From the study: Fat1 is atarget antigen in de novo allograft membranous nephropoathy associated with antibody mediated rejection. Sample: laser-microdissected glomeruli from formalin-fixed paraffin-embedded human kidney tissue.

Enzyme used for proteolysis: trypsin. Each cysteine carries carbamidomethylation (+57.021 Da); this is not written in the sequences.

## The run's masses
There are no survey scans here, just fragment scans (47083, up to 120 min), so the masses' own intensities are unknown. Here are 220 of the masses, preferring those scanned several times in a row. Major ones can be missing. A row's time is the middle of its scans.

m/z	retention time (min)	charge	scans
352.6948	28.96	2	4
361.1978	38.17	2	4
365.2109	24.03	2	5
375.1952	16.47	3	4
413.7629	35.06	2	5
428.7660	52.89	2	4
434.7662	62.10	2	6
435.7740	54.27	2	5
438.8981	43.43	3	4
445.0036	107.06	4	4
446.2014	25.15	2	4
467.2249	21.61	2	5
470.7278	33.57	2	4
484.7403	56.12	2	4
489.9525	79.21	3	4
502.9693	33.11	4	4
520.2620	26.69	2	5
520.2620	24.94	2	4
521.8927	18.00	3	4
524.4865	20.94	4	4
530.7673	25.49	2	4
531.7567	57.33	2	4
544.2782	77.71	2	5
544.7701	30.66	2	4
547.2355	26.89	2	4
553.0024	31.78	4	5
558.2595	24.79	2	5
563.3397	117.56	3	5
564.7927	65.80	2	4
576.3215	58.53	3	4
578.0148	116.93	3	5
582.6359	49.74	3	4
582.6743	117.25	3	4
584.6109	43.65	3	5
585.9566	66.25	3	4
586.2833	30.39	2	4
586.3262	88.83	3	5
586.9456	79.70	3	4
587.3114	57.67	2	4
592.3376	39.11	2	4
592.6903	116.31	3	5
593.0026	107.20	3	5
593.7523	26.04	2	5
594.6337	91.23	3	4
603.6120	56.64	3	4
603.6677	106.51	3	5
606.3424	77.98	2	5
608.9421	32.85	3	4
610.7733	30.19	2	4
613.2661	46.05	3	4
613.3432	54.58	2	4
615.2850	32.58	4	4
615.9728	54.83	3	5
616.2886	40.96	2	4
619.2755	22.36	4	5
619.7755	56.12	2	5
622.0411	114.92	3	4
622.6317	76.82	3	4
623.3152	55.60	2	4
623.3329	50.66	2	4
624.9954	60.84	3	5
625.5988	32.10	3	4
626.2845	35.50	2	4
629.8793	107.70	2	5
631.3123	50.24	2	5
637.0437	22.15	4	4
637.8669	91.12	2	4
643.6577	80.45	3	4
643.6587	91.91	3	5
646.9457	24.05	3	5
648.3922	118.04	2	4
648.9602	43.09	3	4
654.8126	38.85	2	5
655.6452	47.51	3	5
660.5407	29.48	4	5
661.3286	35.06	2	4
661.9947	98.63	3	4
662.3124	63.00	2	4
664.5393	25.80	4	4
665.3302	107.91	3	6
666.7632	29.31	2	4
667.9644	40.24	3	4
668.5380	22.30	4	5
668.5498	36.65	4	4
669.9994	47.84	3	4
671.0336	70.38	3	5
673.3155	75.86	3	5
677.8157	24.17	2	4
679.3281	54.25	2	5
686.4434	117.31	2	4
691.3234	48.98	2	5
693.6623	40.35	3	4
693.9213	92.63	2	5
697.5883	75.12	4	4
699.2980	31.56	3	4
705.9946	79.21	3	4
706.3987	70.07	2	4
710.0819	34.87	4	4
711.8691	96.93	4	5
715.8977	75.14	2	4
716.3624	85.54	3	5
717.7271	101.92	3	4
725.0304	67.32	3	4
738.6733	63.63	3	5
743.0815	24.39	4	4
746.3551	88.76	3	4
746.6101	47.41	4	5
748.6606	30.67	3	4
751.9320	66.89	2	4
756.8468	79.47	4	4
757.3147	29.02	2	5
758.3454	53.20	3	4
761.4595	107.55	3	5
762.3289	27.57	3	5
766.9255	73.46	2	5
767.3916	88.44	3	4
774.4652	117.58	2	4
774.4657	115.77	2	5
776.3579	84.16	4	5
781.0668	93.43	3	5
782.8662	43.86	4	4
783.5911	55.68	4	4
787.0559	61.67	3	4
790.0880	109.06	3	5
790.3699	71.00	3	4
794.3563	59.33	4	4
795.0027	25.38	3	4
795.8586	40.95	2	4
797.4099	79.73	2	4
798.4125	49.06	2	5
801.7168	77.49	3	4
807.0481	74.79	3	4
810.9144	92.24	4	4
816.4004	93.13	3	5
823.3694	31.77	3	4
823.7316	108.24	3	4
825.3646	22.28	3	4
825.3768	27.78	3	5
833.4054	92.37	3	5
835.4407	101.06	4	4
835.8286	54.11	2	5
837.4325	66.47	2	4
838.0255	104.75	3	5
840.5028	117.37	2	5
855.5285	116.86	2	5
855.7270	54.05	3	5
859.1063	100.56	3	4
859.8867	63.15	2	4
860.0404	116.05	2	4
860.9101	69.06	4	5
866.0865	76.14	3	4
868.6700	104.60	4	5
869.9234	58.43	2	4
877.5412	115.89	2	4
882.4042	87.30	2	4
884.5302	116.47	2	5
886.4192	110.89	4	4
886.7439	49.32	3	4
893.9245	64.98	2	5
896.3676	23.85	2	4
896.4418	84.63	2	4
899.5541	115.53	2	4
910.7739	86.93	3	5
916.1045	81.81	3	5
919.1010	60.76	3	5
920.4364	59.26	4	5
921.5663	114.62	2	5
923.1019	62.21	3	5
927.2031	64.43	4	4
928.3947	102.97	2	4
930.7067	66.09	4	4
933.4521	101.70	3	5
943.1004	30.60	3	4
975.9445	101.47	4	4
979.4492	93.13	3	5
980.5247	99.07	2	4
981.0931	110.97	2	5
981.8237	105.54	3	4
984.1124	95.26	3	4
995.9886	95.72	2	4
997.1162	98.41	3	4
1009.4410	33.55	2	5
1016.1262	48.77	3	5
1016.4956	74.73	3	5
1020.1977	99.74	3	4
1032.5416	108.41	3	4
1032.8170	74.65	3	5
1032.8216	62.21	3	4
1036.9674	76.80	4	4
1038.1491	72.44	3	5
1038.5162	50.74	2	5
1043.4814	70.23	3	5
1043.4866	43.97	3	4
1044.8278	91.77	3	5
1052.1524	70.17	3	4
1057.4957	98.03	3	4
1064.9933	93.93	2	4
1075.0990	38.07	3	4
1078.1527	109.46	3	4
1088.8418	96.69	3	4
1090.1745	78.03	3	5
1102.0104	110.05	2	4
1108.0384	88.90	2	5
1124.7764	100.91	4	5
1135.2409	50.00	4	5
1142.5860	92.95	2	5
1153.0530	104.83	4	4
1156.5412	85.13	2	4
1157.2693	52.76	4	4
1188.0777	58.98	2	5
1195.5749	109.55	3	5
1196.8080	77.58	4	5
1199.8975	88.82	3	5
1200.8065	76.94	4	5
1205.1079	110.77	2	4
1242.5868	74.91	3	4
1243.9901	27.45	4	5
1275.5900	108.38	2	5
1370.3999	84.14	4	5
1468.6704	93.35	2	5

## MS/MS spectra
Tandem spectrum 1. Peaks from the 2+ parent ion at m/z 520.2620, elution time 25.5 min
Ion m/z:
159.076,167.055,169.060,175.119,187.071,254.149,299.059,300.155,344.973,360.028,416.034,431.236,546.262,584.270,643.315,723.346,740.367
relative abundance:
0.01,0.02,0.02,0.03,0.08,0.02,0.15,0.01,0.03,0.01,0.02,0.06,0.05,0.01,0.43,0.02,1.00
Labelled peaks: a2 = 159.076; b2-H2O = 169.060; y1 = 175.119; b2 = 187.071; b3 = 300.155; y3 = 431.236; y4 = 546.262; y5 = 643.315; y6-NH3 = 723.346; y6 = 740.367
Proposed peptide: EGIPPDQQR
Reliability: firm, 99%

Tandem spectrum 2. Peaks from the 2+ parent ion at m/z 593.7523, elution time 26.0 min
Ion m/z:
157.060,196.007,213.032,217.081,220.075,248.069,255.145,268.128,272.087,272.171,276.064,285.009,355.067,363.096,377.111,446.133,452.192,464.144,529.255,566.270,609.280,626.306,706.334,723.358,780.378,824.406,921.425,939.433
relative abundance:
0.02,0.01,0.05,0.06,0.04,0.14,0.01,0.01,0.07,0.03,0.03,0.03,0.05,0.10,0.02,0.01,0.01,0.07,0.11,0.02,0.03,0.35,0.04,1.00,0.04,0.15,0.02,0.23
Labelled peaks: internal DT = 217.081; a2 = 220.075; b2 = 248.069; y2-NH3 = 255.145; y2 = 272.171; internal CD = 276.064; b3 = 363.096; internal CDT = 377.111; b4-H2O = 446.133; internal PPPC = 452.192; b4 = 464.144; y4 = 529.255; y5-NH3 = 609.280; y5 = 626.306; y6-NH3 = 706.334; y6 = 723.358; y7 = 824.406; y8-H2O = 921.425; y8 = 939.433
Proposed peptide: SCDTPPPCPR
Reliability: firm, 99%

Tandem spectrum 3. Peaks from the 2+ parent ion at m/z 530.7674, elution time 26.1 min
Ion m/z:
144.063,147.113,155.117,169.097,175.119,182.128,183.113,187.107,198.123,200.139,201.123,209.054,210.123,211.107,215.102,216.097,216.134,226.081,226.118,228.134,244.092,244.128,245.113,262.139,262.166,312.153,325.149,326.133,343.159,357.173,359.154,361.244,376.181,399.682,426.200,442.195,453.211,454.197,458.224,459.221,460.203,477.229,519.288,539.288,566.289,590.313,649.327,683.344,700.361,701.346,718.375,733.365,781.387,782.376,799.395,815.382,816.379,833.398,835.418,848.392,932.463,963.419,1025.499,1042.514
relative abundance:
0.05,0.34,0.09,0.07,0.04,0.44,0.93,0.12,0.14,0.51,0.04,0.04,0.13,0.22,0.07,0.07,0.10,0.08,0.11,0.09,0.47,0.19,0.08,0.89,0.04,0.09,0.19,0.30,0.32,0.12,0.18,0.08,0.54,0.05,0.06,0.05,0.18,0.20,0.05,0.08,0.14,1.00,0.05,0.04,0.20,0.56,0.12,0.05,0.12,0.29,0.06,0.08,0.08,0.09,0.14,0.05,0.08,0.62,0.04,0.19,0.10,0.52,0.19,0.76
Labelled peaks: y1 = 147.113; internal VD-CO = 187.107; a2 = 200.139; b2-H2O = 210.123; b2-NH3 = 211.107; internal VD = 215.102; internal TN = 216.097; b2 = 228.134; internal DQ = 244.092; y2-H2O = 244.128; y2-NH3 = 245.113; y2 = 262.139; b3-H2O = 325.149; b3-NH3 = 326.133; b3 = 343.159; y3-NH3 = 359.154; y3 = 376.181; b4-H2O = 453.211; y8-NH3 2+ = 458.224; y4-H2O = 459.221; y4-NH3 = 460.203; y4 = 477.229; b5-H2O = 566.289; y5 = 590.313; y6-H2O = 700.361; y6-NH3 = 701.346; y6 = 718.375; b7-H2O = 781.387; b7 = 799.395; y7-H2O = 815.382; y7-NH3 = 816.379; y7 = 833.398; y8 = 932.463
Proposed peptide: QVDQLTNDK
Reliability: firm, 99%

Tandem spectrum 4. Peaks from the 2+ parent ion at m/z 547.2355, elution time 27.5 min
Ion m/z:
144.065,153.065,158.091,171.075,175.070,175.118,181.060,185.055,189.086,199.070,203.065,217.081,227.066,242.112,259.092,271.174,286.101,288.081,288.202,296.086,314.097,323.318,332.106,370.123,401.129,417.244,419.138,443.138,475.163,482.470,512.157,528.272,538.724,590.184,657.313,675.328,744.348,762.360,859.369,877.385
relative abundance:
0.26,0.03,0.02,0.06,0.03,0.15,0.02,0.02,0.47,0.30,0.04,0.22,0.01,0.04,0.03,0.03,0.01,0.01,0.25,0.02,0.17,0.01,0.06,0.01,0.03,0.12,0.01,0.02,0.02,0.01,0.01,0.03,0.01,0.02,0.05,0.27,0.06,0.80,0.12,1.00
Labelled peaks: y1-NH3 = 158.091; internal DS-CO = 175.070; y1 = 175.118; internal DS-H2O = 185.055; a2 = 189.086; b2-H2O = 199.070; internal DS = 203.065; b2 = 217.081; internal EE = 259.092; y2-NH3 = 271.174; y2 = 288.202; b3-H2O = 314.097; b3 = 332.106; b4-H2O = 401.129; y3 = 417.244; b4 = 419.138; internal SEEE = 475.163; y4-H2O = 528.272; parent-NH3 2+ = 538.724; y5-H2O = 657.313; y5 = 675.328; y6-H2O = 744.348; y6 = 762.360; y7-H2O = 859.369; y7 = 877.385
Proposed peptide: DTDSEEEIR
Reliability: firm, 99%

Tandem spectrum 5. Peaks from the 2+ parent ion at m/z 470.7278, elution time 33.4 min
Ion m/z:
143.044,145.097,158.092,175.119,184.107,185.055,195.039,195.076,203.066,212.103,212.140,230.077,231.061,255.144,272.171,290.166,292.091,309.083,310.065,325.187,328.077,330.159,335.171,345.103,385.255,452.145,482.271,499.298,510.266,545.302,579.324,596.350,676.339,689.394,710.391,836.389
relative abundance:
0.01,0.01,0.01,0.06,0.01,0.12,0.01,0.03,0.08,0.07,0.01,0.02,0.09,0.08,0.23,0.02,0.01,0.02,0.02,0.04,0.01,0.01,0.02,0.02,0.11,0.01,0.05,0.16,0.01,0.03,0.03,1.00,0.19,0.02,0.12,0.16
Labelled peaks: y1-NH3 = 158.092; y1 = 175.119; internal NP-CO = 184.107; a2 = 203.066; internal NP = 212.103; internal DN = 230.077; b2 = 231.061; y2-NH3 = 255.144; y2 = 272.171; y5-NH3 2+ = 290.166; internal PNL = 325.187; b3-NH3 = 328.077; b3 = 345.103; y3 = 385.255; y4-NH3 = 482.271; y4 = 499.298; y5-NH3 = 579.324; y5 = 596.350; y6 = 710.391
Proposed peptide: DDNPNLPR
Reliability: firm, 99%

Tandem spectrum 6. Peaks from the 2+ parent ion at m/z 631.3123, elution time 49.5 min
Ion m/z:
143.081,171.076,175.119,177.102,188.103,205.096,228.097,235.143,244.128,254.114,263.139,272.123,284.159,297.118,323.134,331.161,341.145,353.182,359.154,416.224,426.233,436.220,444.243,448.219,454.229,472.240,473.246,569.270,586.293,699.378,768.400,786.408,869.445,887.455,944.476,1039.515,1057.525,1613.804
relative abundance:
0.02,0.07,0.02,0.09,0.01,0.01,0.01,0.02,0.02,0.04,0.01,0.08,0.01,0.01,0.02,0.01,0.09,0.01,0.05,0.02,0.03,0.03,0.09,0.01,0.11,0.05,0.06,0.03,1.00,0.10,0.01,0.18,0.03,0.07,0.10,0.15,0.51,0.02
Labelled peaks: internal P(ox)G-CO = 143.081; internal P(ox)G = 171.076; y1 = 175.119; a2 = 177.102; b2 = 205.096; internal P(ox)GT-H2O = 254.114; internal P(ox)GT = 272.123; internal LP(ox)G = 284.159; internal P(ox)GTS = 359.154; y4 = 416.224; internal P(ox)GTSL = 472.240; y5 = 473.246; y6-NH3 = 569.270; y6 = 586.293; y7 = 699.378; y8-H2O = 768.400; y8 = 786.408; y9-H2O = 869.445; y9 = 887.455; y10 = 944.476; y11-H2O = 1039.515; y11 = 1057.525
Proposed peptide: GFP(ox)GTSLP(ox)GPSGR
Reliability: good, 90%

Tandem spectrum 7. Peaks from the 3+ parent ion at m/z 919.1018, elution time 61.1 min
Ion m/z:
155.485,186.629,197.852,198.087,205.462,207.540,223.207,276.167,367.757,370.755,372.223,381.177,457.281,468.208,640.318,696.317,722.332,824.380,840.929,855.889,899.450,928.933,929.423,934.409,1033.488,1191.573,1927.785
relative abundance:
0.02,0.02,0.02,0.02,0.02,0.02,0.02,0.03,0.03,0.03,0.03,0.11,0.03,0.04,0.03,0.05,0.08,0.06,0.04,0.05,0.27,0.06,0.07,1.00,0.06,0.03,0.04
Labelled peaks: y2 = 276.167; internal PPAD = 381.177; b12 2+ = 640.318; y6 = 722.332; b8 = 899.450; y17 2+ = 928.933; y8 = 934.409; y9 = 1033.488
Proposed peptide: EGVQKEDIPPADLSDQVPDTESETR
Reliability: good, 90%

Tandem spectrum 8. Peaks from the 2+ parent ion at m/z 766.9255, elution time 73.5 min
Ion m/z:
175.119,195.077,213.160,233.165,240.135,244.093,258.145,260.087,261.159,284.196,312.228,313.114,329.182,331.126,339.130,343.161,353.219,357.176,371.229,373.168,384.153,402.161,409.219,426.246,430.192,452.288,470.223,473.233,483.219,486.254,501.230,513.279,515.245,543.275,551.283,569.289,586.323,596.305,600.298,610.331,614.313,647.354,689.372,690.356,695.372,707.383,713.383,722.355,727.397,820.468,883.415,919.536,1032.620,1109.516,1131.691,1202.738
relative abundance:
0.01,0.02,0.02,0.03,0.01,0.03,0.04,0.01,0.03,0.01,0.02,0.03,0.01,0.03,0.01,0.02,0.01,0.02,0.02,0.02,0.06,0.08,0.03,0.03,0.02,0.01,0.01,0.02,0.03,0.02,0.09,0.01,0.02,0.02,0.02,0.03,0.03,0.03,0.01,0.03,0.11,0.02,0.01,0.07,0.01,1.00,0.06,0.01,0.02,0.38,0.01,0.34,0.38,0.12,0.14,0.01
Labelled peaks: y1 = 175.119; internal VL = 213.160; internal SAV-H2O = 240.135; b3 = 244.093; internal SAV = 258.145; internal GDS = 260.087; internal AVL = 284.196; internal VLV = 312.228; b4-H2O = 313.114; b4 = 331.126; internal SAVL = 371.229; b5-H2O = 384.153; b5 = 402.161; y4-NH3 = 409.219; y4 = 426.246; a6 = 473.233; b6-H2O = 483.219; b6 = 501.230; y5 = 513.279; a7 = 586.323; b7-H2O = 596.305; y6 = 610.331; b7 = 614.313; y7-H2O = 689.372; y7-NH3 = 690.356; b8-H2O = 695.372; y7 = 707.383; b8 = 713.383; y8 = 820.468; y9 = 919.536; y10 = 1032.620; y11 = 1131.691
Proposed peptide: AGDSAVLVLPPSPGPR
Reliability: firm, 99%

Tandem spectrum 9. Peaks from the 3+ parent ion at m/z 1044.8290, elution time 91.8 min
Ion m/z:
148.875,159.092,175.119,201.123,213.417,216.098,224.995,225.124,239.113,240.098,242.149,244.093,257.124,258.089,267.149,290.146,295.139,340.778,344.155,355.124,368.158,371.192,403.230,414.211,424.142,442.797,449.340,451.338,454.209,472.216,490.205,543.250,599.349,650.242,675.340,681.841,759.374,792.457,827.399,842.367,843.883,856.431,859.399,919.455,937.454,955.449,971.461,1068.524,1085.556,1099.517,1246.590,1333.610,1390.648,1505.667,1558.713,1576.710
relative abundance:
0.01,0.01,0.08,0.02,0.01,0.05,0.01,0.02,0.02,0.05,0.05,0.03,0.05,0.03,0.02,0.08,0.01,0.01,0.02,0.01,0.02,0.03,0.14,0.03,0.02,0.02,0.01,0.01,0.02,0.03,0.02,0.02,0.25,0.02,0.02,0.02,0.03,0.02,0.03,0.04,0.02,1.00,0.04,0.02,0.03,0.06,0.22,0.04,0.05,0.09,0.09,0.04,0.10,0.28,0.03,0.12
Labelled peaks: imm. W = 159.092; y1 = 175.119; internal LS = 201.123; internal SQ = 216.098; b2-NH3 = 225.124; b2 = 242.149; internal QD = 244.093; internal QQ = 257.124; internal PC = 258.089; y2 = 290.146; internal SQQ = 344.155; b3 = 371.192; y3 = 403.230; internal NWL = 414.211; internal PCPV = 454.209; internal SQQQ = 472.216; y5 = 599.349; y6 = 759.374; b7-NH3 = 842.367; y15-H2O 2+ = 843.883; y7 = 856.431; b7 = 859.399; b8-NH3 = 955.449; y8 = 971.461; b9-NH3 = 1068.524; b9 = 1085.556; y9 = 1099.517; y10 = 1246.590; y11 = 1333.610; y12 = 1390.648; y13 = 1505.667; y14-H2O = 1558.713; y14 = 1576.710
Proposed peptide: LQETSNWLLSQQQADGSFQDPCPVLDR
Reliability: firm, 99%

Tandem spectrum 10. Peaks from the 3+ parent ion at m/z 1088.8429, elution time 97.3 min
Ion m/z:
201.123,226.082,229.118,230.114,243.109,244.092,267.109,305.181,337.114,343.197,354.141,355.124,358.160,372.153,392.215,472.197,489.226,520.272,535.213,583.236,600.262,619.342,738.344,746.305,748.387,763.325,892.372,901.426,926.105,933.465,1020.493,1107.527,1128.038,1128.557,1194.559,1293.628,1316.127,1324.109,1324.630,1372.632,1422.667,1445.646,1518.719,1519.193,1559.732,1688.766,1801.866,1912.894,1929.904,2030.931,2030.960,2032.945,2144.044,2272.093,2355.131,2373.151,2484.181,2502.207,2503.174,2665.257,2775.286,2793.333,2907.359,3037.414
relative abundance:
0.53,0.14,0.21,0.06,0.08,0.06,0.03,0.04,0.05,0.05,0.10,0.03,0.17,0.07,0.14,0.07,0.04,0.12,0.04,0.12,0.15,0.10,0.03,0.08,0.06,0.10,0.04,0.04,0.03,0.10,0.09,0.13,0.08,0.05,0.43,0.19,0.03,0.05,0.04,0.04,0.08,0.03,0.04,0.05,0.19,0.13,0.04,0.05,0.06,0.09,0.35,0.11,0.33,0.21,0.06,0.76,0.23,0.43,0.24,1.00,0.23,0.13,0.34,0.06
Labelled peaks: a2 = 201.123; internal EN-H2O = 226.082; b2 = 229.118; internal TQ = 230.114; internal NQ = 243.109; internal EN = 244.092; internal EH = 267.109; y3 = 305.181; internal TQI = 343.197; internal ENQ-H2O = 354.141; b3 = 358.160; internal ENQ = 372.153; y4 = 392.215; b4 = 472.197; y5 = 520.272; internal ENQY = 535.213; b5-NH3 = 583.236; b5 = 600.262; y6 = 619.342; b6-NH3 = 746.305; y7 = 748.387; b6 = 763.325; b7 = 892.372; y17 2+ = 901.426; y9 = 933.465; y10 = 1020.493; y11 = 1107.527; y21-NH3 2+ = 1128.038; y12 = 1194.559; y13 = 1293.628; y24-NH3 2+ = 1324.630; y14 = 1422.667; b12-H2O = 1445.646; y27 2+ = 1518.719; y15 = 1559.732; y16 = 1688.766; y17 = 1801.866; y18-NH3 = 1912.894; y18 = 1929.904; y19 = 2030.960; y20 = 2144.044; y21 = 2272.093; y22-H2O = 2355.131; y22 = 2373.151; y23-H2O = 2484.181; y23 = 2502.207; y24 = 2665.257; y25-H2O = 2775.286; y25 = 2793.333; y26 = 2907.359
Proposed peptide: DIENQYETQITQIEHEVSSSGQEVQSSAK
Reliability: firm, 99%

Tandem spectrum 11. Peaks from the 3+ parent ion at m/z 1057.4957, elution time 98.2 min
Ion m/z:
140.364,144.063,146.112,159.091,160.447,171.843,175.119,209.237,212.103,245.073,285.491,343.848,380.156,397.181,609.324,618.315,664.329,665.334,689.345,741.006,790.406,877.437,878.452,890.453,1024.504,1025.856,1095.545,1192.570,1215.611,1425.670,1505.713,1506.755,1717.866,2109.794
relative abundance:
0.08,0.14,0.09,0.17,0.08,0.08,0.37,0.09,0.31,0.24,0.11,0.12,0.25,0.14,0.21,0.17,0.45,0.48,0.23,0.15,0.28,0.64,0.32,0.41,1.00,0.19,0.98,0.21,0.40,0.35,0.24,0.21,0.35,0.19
Labelled peaks: imm. W = 159.091; y1 = 175.119; internal PN = 212.103; y6 = 618.315; y8 = 790.406; y9 = 877.437; b7 = 890.453; y10 = 1024.504; y11 = 1095.545; b10 = 1215.611; y14 = 1425.670
Proposed peptide: WPNLIHEPLDQGNCAGSWAFSTAAVASDR
Reliability: good, 90%

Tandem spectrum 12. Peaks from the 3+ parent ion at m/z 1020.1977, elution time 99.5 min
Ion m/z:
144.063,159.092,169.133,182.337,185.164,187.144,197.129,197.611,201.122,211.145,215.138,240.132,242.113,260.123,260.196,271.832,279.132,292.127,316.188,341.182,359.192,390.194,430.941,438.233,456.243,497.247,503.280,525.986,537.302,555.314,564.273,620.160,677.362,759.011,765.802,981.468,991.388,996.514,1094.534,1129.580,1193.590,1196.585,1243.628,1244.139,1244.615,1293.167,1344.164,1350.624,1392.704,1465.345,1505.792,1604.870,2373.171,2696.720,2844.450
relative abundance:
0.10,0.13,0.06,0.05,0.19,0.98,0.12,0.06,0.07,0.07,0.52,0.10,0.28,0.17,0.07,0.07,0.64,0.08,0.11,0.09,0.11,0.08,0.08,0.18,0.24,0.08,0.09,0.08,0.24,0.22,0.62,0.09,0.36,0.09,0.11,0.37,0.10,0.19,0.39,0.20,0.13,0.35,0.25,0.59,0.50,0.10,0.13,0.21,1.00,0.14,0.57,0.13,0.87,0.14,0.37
Labelled peaks: a2 = 187.144; b2-H2O = 197.129; internal TV = 201.122; internal IP = 211.145; b2 = 215.138; internal TGT-H2O = 242.113; internal TGT = 260.123; y2 = 260.196; b3 = 316.188; internal TGTV = 359.192; b5-H2O = 456.243; b6-H2O = 555.314; y5 = 564.273; y6 = 677.362; y9 = 996.514; y22 2+ = 1129.580; y11 = 1196.585; y24 2+ = 1243.628; y24 2+ M+1 = 1244.139; y25 2+ = 1293.167; y13 = 1392.704; y14 = 1505.792; y15 = 1604.870; y23 = 2373.171; y28 = 2844.450
Proposed peptide: TLTGTVIDSGDGVTHVIPVAEGYVIGSCIK
Reliability: good, 90%

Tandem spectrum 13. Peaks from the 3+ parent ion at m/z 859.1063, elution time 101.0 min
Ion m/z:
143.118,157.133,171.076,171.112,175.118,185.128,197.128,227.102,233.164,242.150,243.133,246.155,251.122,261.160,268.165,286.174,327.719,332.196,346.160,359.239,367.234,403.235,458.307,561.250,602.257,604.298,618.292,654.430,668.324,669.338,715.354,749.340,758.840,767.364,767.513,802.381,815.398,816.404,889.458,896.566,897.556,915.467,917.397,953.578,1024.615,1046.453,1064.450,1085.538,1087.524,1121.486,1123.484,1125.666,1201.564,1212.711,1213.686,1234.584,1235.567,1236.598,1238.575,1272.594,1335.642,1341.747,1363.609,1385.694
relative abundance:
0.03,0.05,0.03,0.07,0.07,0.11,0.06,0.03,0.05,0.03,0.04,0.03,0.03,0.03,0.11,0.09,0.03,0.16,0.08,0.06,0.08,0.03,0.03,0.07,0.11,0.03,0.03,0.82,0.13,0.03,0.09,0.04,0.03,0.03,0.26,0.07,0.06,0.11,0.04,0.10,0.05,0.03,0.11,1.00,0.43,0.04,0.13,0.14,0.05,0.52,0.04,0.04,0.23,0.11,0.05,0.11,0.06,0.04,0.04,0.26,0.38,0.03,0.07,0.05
Labelled peaks: internal GL-CO = 143.118; internal AI-CO = 157.133; internal GL = 171.112; y1 = 175.118; internal AI = 185.128; internal PV = 197.128; internal EL = 243.133; y6 2+ = 327.719; y3 = 359.239; internal PVVA = 367.234; y4 = 458.307; b10 2+ = 561.250; b5 = 602.257; y6 = 654.430; b6 = 715.354; y7 = 767.513; b7 = 802.381; y8 = 896.566; b8 = 917.397; y9 = 953.578; y10 = 1024.615; b9-H2O = 1046.453; b9 = 1064.450; b10 = 1121.486; y11 = 1125.666; y12 = 1212.711; b11 = 1234.584; y13 = 1341.747; b12 = 1363.609
Proposed peptide: TFSHELSDFGLESTAGEIPVVAIR
Reliability: firm, 99%

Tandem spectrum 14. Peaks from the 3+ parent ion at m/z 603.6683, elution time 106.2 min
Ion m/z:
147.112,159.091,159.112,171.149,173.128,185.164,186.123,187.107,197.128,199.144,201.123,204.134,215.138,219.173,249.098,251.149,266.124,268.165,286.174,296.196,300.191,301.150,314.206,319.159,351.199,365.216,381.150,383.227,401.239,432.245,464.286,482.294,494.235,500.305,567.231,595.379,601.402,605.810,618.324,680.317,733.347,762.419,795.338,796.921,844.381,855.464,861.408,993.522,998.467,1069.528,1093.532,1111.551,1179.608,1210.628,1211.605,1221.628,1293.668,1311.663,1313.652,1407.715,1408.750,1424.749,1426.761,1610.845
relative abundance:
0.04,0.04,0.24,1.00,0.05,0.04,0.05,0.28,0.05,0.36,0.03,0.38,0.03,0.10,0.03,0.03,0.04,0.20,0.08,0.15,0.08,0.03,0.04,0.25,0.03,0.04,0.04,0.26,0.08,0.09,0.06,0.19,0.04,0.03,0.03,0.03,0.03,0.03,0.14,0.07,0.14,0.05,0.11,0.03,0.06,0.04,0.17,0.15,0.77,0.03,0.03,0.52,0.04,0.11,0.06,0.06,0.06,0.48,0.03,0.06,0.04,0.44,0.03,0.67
Labelled peaks: y1 = 147.112; imm. W = 159.091; a2 = 171.149; internal TV-CO = 173.128; y2-H2O = 186.123; y2-NH3 = 187.107; internal LT-H2O = 197.128; b2 = 199.144; internal TV = 201.123; y2 = 204.134; internal LT = 215.138; internal LH = 251.149; internal HQ = 266.124; b3-H2O = 268.165; b3 = 286.174; internal VLT-H2O = 296.196; internal SVL = 300.191; y5-NH3 2+ = 301.150; internal VLT = 314.206; y3 = 319.159; internal HQD = 381.150; internal SVLT = 401.239; y4 = 432.245; internal LHQD = 494.235; internal HQDW = 567.231; y10 2+ = 605.810; y5 = 618.324; y6 = 733.347; y13 2+ = 762.419; y14-H2O 2+ = 796.921; y7-NH3 = 844.381; y15 2+ = 855.464; y7 = 861.408; y8 = 998.467; y9-H2O = 1093.532; y9 = 1111.551; y10 = 1210.628; y11-H2O = 1293.668; y11 = 1311.663; y12-NH3 = 1407.715; y12 = 1424.749; y14 = 1610.845
Proposed peptide: VVSVLTVLHQDWLN(deam)GK
Reliability: firm, 99%

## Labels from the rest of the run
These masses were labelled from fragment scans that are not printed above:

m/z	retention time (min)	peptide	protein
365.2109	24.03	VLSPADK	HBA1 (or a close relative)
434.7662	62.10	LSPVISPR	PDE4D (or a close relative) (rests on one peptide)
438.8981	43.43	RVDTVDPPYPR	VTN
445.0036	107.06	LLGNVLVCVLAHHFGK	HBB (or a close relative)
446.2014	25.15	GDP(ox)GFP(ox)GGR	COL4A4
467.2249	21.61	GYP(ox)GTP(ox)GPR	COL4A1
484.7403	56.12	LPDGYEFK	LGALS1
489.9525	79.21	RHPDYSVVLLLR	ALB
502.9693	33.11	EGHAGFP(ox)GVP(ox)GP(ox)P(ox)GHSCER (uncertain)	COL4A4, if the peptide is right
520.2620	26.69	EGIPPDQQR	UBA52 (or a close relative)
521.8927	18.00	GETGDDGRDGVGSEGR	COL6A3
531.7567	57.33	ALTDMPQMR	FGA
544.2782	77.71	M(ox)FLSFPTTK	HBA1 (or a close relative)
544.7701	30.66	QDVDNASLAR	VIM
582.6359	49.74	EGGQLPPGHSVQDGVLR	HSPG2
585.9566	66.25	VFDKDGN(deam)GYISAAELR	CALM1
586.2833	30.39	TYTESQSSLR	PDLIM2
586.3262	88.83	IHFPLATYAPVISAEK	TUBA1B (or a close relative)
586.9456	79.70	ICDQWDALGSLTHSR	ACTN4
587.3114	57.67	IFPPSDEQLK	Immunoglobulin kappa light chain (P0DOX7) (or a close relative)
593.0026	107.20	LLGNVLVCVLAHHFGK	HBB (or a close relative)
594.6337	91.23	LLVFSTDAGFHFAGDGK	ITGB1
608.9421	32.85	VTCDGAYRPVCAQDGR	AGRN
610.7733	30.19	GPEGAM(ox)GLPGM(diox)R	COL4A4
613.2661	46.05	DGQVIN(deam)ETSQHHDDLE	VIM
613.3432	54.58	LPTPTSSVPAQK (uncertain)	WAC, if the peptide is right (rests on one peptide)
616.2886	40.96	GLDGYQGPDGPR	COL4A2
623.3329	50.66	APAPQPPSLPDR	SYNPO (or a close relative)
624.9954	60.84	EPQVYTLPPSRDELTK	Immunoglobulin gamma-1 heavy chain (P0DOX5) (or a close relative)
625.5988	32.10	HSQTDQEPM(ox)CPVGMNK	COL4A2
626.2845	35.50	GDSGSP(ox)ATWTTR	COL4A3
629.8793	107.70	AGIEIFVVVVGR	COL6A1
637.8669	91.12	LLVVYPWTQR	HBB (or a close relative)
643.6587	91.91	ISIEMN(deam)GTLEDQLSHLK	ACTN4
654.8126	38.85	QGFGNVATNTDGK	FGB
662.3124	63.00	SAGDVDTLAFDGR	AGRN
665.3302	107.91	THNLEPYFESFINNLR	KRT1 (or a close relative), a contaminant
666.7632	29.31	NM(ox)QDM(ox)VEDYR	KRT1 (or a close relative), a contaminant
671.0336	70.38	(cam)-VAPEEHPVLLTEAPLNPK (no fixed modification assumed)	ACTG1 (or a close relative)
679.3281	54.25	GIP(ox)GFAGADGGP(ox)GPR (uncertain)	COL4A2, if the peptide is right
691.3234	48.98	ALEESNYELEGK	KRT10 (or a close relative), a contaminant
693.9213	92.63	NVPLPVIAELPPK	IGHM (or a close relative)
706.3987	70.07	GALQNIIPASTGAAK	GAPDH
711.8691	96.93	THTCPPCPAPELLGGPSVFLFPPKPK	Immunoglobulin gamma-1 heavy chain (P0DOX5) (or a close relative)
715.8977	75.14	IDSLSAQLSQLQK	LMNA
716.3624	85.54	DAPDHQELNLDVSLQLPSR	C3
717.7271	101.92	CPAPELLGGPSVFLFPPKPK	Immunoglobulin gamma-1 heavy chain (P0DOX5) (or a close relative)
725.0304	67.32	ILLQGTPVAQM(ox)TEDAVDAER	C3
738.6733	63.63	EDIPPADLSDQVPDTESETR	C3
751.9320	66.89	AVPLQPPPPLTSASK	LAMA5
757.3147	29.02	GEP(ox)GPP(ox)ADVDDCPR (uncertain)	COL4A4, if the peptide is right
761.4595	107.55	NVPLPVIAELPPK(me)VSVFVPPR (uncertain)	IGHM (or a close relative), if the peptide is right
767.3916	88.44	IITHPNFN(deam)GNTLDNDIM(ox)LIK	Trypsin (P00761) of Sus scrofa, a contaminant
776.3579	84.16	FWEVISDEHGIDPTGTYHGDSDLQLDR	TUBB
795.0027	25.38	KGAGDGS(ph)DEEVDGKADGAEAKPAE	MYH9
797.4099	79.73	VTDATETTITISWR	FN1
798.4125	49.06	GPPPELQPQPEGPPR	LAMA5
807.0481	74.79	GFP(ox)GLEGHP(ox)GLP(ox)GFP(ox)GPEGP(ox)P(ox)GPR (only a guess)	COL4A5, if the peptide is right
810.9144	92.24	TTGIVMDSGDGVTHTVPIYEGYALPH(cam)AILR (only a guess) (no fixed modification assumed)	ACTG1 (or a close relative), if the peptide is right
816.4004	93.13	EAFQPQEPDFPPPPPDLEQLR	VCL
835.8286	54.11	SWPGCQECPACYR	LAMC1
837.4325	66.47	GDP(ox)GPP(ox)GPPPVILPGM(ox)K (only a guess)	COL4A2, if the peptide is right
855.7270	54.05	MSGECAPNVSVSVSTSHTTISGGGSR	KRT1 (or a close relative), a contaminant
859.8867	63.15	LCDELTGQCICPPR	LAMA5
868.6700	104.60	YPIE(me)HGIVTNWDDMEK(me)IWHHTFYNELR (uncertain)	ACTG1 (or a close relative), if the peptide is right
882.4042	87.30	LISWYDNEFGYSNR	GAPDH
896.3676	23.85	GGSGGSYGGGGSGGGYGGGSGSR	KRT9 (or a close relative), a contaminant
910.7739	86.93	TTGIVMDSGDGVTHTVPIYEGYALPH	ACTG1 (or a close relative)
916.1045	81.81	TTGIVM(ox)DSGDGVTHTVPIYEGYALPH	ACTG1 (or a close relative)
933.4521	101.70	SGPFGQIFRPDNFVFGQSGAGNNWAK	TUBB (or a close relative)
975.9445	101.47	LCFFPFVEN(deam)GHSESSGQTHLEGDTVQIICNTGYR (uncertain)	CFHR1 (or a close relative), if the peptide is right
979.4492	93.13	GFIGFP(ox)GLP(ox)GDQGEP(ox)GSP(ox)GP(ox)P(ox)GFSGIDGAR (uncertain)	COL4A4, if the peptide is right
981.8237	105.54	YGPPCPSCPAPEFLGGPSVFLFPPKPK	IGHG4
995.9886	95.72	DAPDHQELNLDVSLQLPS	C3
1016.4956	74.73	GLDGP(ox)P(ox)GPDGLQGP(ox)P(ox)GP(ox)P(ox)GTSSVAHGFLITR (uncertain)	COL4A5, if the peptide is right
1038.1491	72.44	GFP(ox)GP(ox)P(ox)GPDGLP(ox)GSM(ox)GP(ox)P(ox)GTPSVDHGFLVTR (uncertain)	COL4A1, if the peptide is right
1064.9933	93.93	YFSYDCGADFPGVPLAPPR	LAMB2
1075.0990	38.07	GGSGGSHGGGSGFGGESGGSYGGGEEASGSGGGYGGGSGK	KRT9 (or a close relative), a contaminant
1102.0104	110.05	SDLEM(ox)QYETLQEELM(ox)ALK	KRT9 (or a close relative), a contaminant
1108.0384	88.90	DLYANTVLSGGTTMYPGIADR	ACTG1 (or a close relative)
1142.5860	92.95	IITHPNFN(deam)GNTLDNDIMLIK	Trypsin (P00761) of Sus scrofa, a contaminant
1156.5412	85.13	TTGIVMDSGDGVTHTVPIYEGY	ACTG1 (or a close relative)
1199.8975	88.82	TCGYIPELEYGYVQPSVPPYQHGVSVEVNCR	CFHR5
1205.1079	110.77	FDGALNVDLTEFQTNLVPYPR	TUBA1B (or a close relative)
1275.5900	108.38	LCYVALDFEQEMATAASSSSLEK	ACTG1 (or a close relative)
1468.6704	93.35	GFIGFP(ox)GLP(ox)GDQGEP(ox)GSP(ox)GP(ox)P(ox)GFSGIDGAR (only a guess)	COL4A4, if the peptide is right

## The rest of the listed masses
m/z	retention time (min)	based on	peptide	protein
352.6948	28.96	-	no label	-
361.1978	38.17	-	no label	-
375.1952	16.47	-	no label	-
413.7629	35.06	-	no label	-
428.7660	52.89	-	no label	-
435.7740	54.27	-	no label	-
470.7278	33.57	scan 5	DDNPNLPR	ALB
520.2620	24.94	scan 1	EGIPPDQQR	UBA52 (or a close relative)
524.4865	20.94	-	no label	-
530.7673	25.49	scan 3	QVDQLTNDK	VIM
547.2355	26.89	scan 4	DTDSEEEIR	CALM1
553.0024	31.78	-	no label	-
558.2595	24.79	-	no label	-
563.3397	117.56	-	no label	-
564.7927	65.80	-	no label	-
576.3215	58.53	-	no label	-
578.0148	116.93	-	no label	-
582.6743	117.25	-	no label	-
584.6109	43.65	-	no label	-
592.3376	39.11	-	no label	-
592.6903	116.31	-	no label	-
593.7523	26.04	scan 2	SCDTPPPCPR	IGHG3
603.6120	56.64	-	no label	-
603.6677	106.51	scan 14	VVSVLTVLHQDWLN(deam)GK	Immunoglobulin gamma-1 heavy chain (P0DOX5) (or a close relative)
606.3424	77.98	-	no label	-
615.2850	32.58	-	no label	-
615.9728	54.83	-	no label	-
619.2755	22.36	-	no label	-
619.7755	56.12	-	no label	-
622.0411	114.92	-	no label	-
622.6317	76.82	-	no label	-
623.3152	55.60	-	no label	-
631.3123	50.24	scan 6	GFP(ox)GTSLP(ox)GPSGR	COL4A1
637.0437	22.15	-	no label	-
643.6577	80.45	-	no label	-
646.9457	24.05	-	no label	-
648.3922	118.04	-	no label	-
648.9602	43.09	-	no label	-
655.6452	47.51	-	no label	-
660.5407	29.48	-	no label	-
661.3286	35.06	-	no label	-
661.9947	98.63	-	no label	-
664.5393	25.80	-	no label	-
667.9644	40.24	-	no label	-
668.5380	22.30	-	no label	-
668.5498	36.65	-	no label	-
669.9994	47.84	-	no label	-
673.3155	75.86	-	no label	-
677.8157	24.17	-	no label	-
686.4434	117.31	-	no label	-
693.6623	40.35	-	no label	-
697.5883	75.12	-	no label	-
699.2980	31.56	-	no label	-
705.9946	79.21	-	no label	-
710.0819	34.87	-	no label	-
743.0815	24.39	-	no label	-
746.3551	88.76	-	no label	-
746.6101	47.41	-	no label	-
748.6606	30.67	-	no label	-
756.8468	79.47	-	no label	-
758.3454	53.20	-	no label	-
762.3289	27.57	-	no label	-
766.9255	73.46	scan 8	AGDSAVLVLPPSPGPR	PDLIM2
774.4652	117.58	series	likely a PEG-type polymer or detergent, in a series 44.026 Da apart in neutral mass	-
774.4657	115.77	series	likely a PEG-type polymer or detergent, in a series 44.026 Da apart in neutral mass	-
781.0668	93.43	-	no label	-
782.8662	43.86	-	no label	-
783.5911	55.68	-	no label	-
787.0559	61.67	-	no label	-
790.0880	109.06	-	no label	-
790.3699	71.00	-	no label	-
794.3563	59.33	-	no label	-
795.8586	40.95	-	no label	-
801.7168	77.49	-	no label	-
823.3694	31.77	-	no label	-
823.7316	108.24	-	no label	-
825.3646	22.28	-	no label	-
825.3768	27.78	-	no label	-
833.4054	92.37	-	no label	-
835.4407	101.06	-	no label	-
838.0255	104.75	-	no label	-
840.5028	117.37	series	likely a PEG-type polymer or detergent, in a series 44.026 Da apart in neutral mass	-
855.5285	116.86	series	likely a PEG-type polymer or detergent, in a series 44.026 Da apart in neutral mass	-
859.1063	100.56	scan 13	TFSHELSDFGLESTAGEIPVVAIR	PDIA3
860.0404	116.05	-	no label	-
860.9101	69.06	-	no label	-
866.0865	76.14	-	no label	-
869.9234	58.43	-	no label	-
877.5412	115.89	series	likely a PEG-type polymer or detergent, in a series 44.026 Da apart in neutral mass	-
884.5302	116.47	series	likely a PEG-type polymer or detergent, in a series 44.026 Da apart in neutral mass	-
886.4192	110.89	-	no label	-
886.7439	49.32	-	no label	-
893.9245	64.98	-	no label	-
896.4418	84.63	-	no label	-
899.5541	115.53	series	likely a PEG-type polymer or detergent, in a series 44.026 Da apart in neutral mass	-
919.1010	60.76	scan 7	EGVQKEDIPPADLSDQVPDTESETR	C3
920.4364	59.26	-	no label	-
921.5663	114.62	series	likely a PEG-type polymer or detergent, in a series 44.026 Da apart in neutral mass	-
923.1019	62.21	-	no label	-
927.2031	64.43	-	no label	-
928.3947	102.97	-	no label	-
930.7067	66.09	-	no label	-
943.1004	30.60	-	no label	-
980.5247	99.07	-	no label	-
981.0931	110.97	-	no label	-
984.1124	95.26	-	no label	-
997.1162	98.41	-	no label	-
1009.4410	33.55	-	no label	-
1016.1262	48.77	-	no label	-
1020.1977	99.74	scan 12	TLTGTVIDSGDGVTHVIPVAEGYVIGSCIK	ACTR3
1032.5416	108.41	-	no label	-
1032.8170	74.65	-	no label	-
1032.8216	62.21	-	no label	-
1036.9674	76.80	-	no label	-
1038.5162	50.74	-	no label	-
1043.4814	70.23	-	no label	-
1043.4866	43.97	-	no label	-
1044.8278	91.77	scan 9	LQETSNWLLSQQQADGSFQDPCPVLDR	C4A
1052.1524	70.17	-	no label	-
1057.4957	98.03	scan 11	WPNLIHEPLDQGNCAGSWAFSTAAVASDR	TINAGL1
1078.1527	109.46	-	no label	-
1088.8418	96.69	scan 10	DIENQYETQITQIEHEVSSSGQEVQSSAK	KRT9 (or a close relative), a contaminant
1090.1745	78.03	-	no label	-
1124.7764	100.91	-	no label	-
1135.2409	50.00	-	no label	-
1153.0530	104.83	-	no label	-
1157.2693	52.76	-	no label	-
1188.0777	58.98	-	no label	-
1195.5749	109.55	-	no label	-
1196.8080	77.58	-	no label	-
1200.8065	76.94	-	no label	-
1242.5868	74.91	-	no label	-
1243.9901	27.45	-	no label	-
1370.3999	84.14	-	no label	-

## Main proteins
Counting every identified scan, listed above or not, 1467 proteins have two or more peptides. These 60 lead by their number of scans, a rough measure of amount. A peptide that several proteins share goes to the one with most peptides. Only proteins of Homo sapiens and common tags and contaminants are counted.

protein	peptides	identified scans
Myosin-9 (MYH9, P35579)	152	373
Alpha-actinin-4 (ACTN4, O43707)	96	346
Basement membrane-specific heparan sulfate proteoglycan core protein (HSPG2, P98160)	172	331
Albumin (ALB, P02768)	84	312
Laminin subunit alpha-5 (LAMA5, O15230)	129	275
Keratin, type II cytoskeletal 1 (KRT1, P04264), a common contaminant	69	270
Actin, cytoplasmic 2 (ACTG1, P63261)	58	256
Complement C3 (C3, P01024)	98	245
Vimentin (VIM, P08670)	62	243
Plectin (PLEC, Q15149)	199	234
Fibronectin (FN1, P02751)	103	214
Laminin subunit beta-2 (LAMB2, P55268)	99	212
Hemoglobin subunit beta (HBB, P68871)	32	209
Filamin-A (FLNA, P21333)	122	195
Collagen alpha-3(VI) chain (COL6A3, P12111)	102	190
Talin-1 (TLN1, Q9Y490)	121	187
Keratin, type I cytoskeletal 9 (KRT9, P35527), a common contaminant	53	187
Neuroblast differentiation-associated protein AHNAK (AHNAK, Q09666)	158	185
Nestin (NES, P48681)	77	161
Hemoglobin subunit alpha (HBA1, P69905)	32	152
Laminin subunit gamma-1 (LAMC1, P11047)	75	144
Agrin (AGRN, O00468)	68	133
Spectrin alpha chain, non-erythrocytic 1 (SPTAN1, Q13813)	110	130
Keratin, type I cytoskeletal 10 (KRT10, P13645), a common contaminant	42	125
Spectrin beta chain, non-erythrocytic 1 (SPTBN1, Q01082)	99	120
Vinculin (VCL, P18206)	62	115
Complement C4-B (C4B, P0C0L5)	64	114
Immunoglobulin gamma-1 heavy chain (P0DOX5)	29	114
Nidogen-1 (NID1, P14543)	60	112
Tubulin beta chain (TUBB, P07437)	37	106
Collagen alpha-4(IV) chain (COL4A4, P53420)	36	104
Fibrinogen alpha chain (FGA, P02671)	36	95
Keratin, type II cytoskeletal 2 epidermal (KRT2, P35908), a common contaminant	40	93
Trypsin (P00761, Sus scrofa), a common contaminant	25	93
Annexin A2 (ANXA2, P07355)	33	92
Fibrillin-1 (FBN1, P35555)	69	90
Prelamin-A/C (LMNA, P02545)	51	90
Collagen alpha-2(IV) chain (COL4A2, P08572)	32	88
Tubulin alpha-1B chain (TUBA1B, P68363) (or a close relative)	30	84
Clathrin heavy chain 1 (CLTC, Q00610)	62	81
Isoform 2 of Synaptopodin (SYNPO, Q8N3V7-2)	46	81
Collagen alpha-1(VI) chain (COL6A1, P12109)	36	81
Cytoplasmic dynein 1 heavy chain 1 (DYNC1H1, Q14204)	72	80
Alpha-2-macroglobulin (A2M, P01023)	48	78
Glyceraldehyde-3-phosphate dehydrogenase (GAPDH, P04406)	24	76
Apolipoprotein B-100 (APOB, P04114)	70	75
Fibrinogen beta chain (FGB, P02675)	38	73
Immunoglobulin heavy constant mu (IGHM, P01871)	27	72
Complement factor H (CFH, P08603)	47	68
Keratin, type I cytoskeletal 16 (KRT16, P08779), a common contaminant	31	66
Immunoglobulin kappa light chain (P0DOX7)	17	64
Fibrinogen gamma chain (FGG, P02679)	25	63
Gelsolin (GSN, P06396)	32	61
PDZ and LIM domain protein 2 (PDLIM2, Q96JY6)	22	61
Moesin (MSN, P26038)	39	58
Ras GTPase-activating-like protein IQGAP2 (IQGAP2, Q13576)	47	57
Serotransferrin (TF, P02787)	37	56
Heat shock cognate 71 kDa protein (HSPA8, P11142)	34	55
Keratin, type II cuticular Hb4 (KRT84, Q9NSB2), a common contaminant	34	55
Heat shock protein HSP 90-alpha (HSP90AA1, P07900)	39	53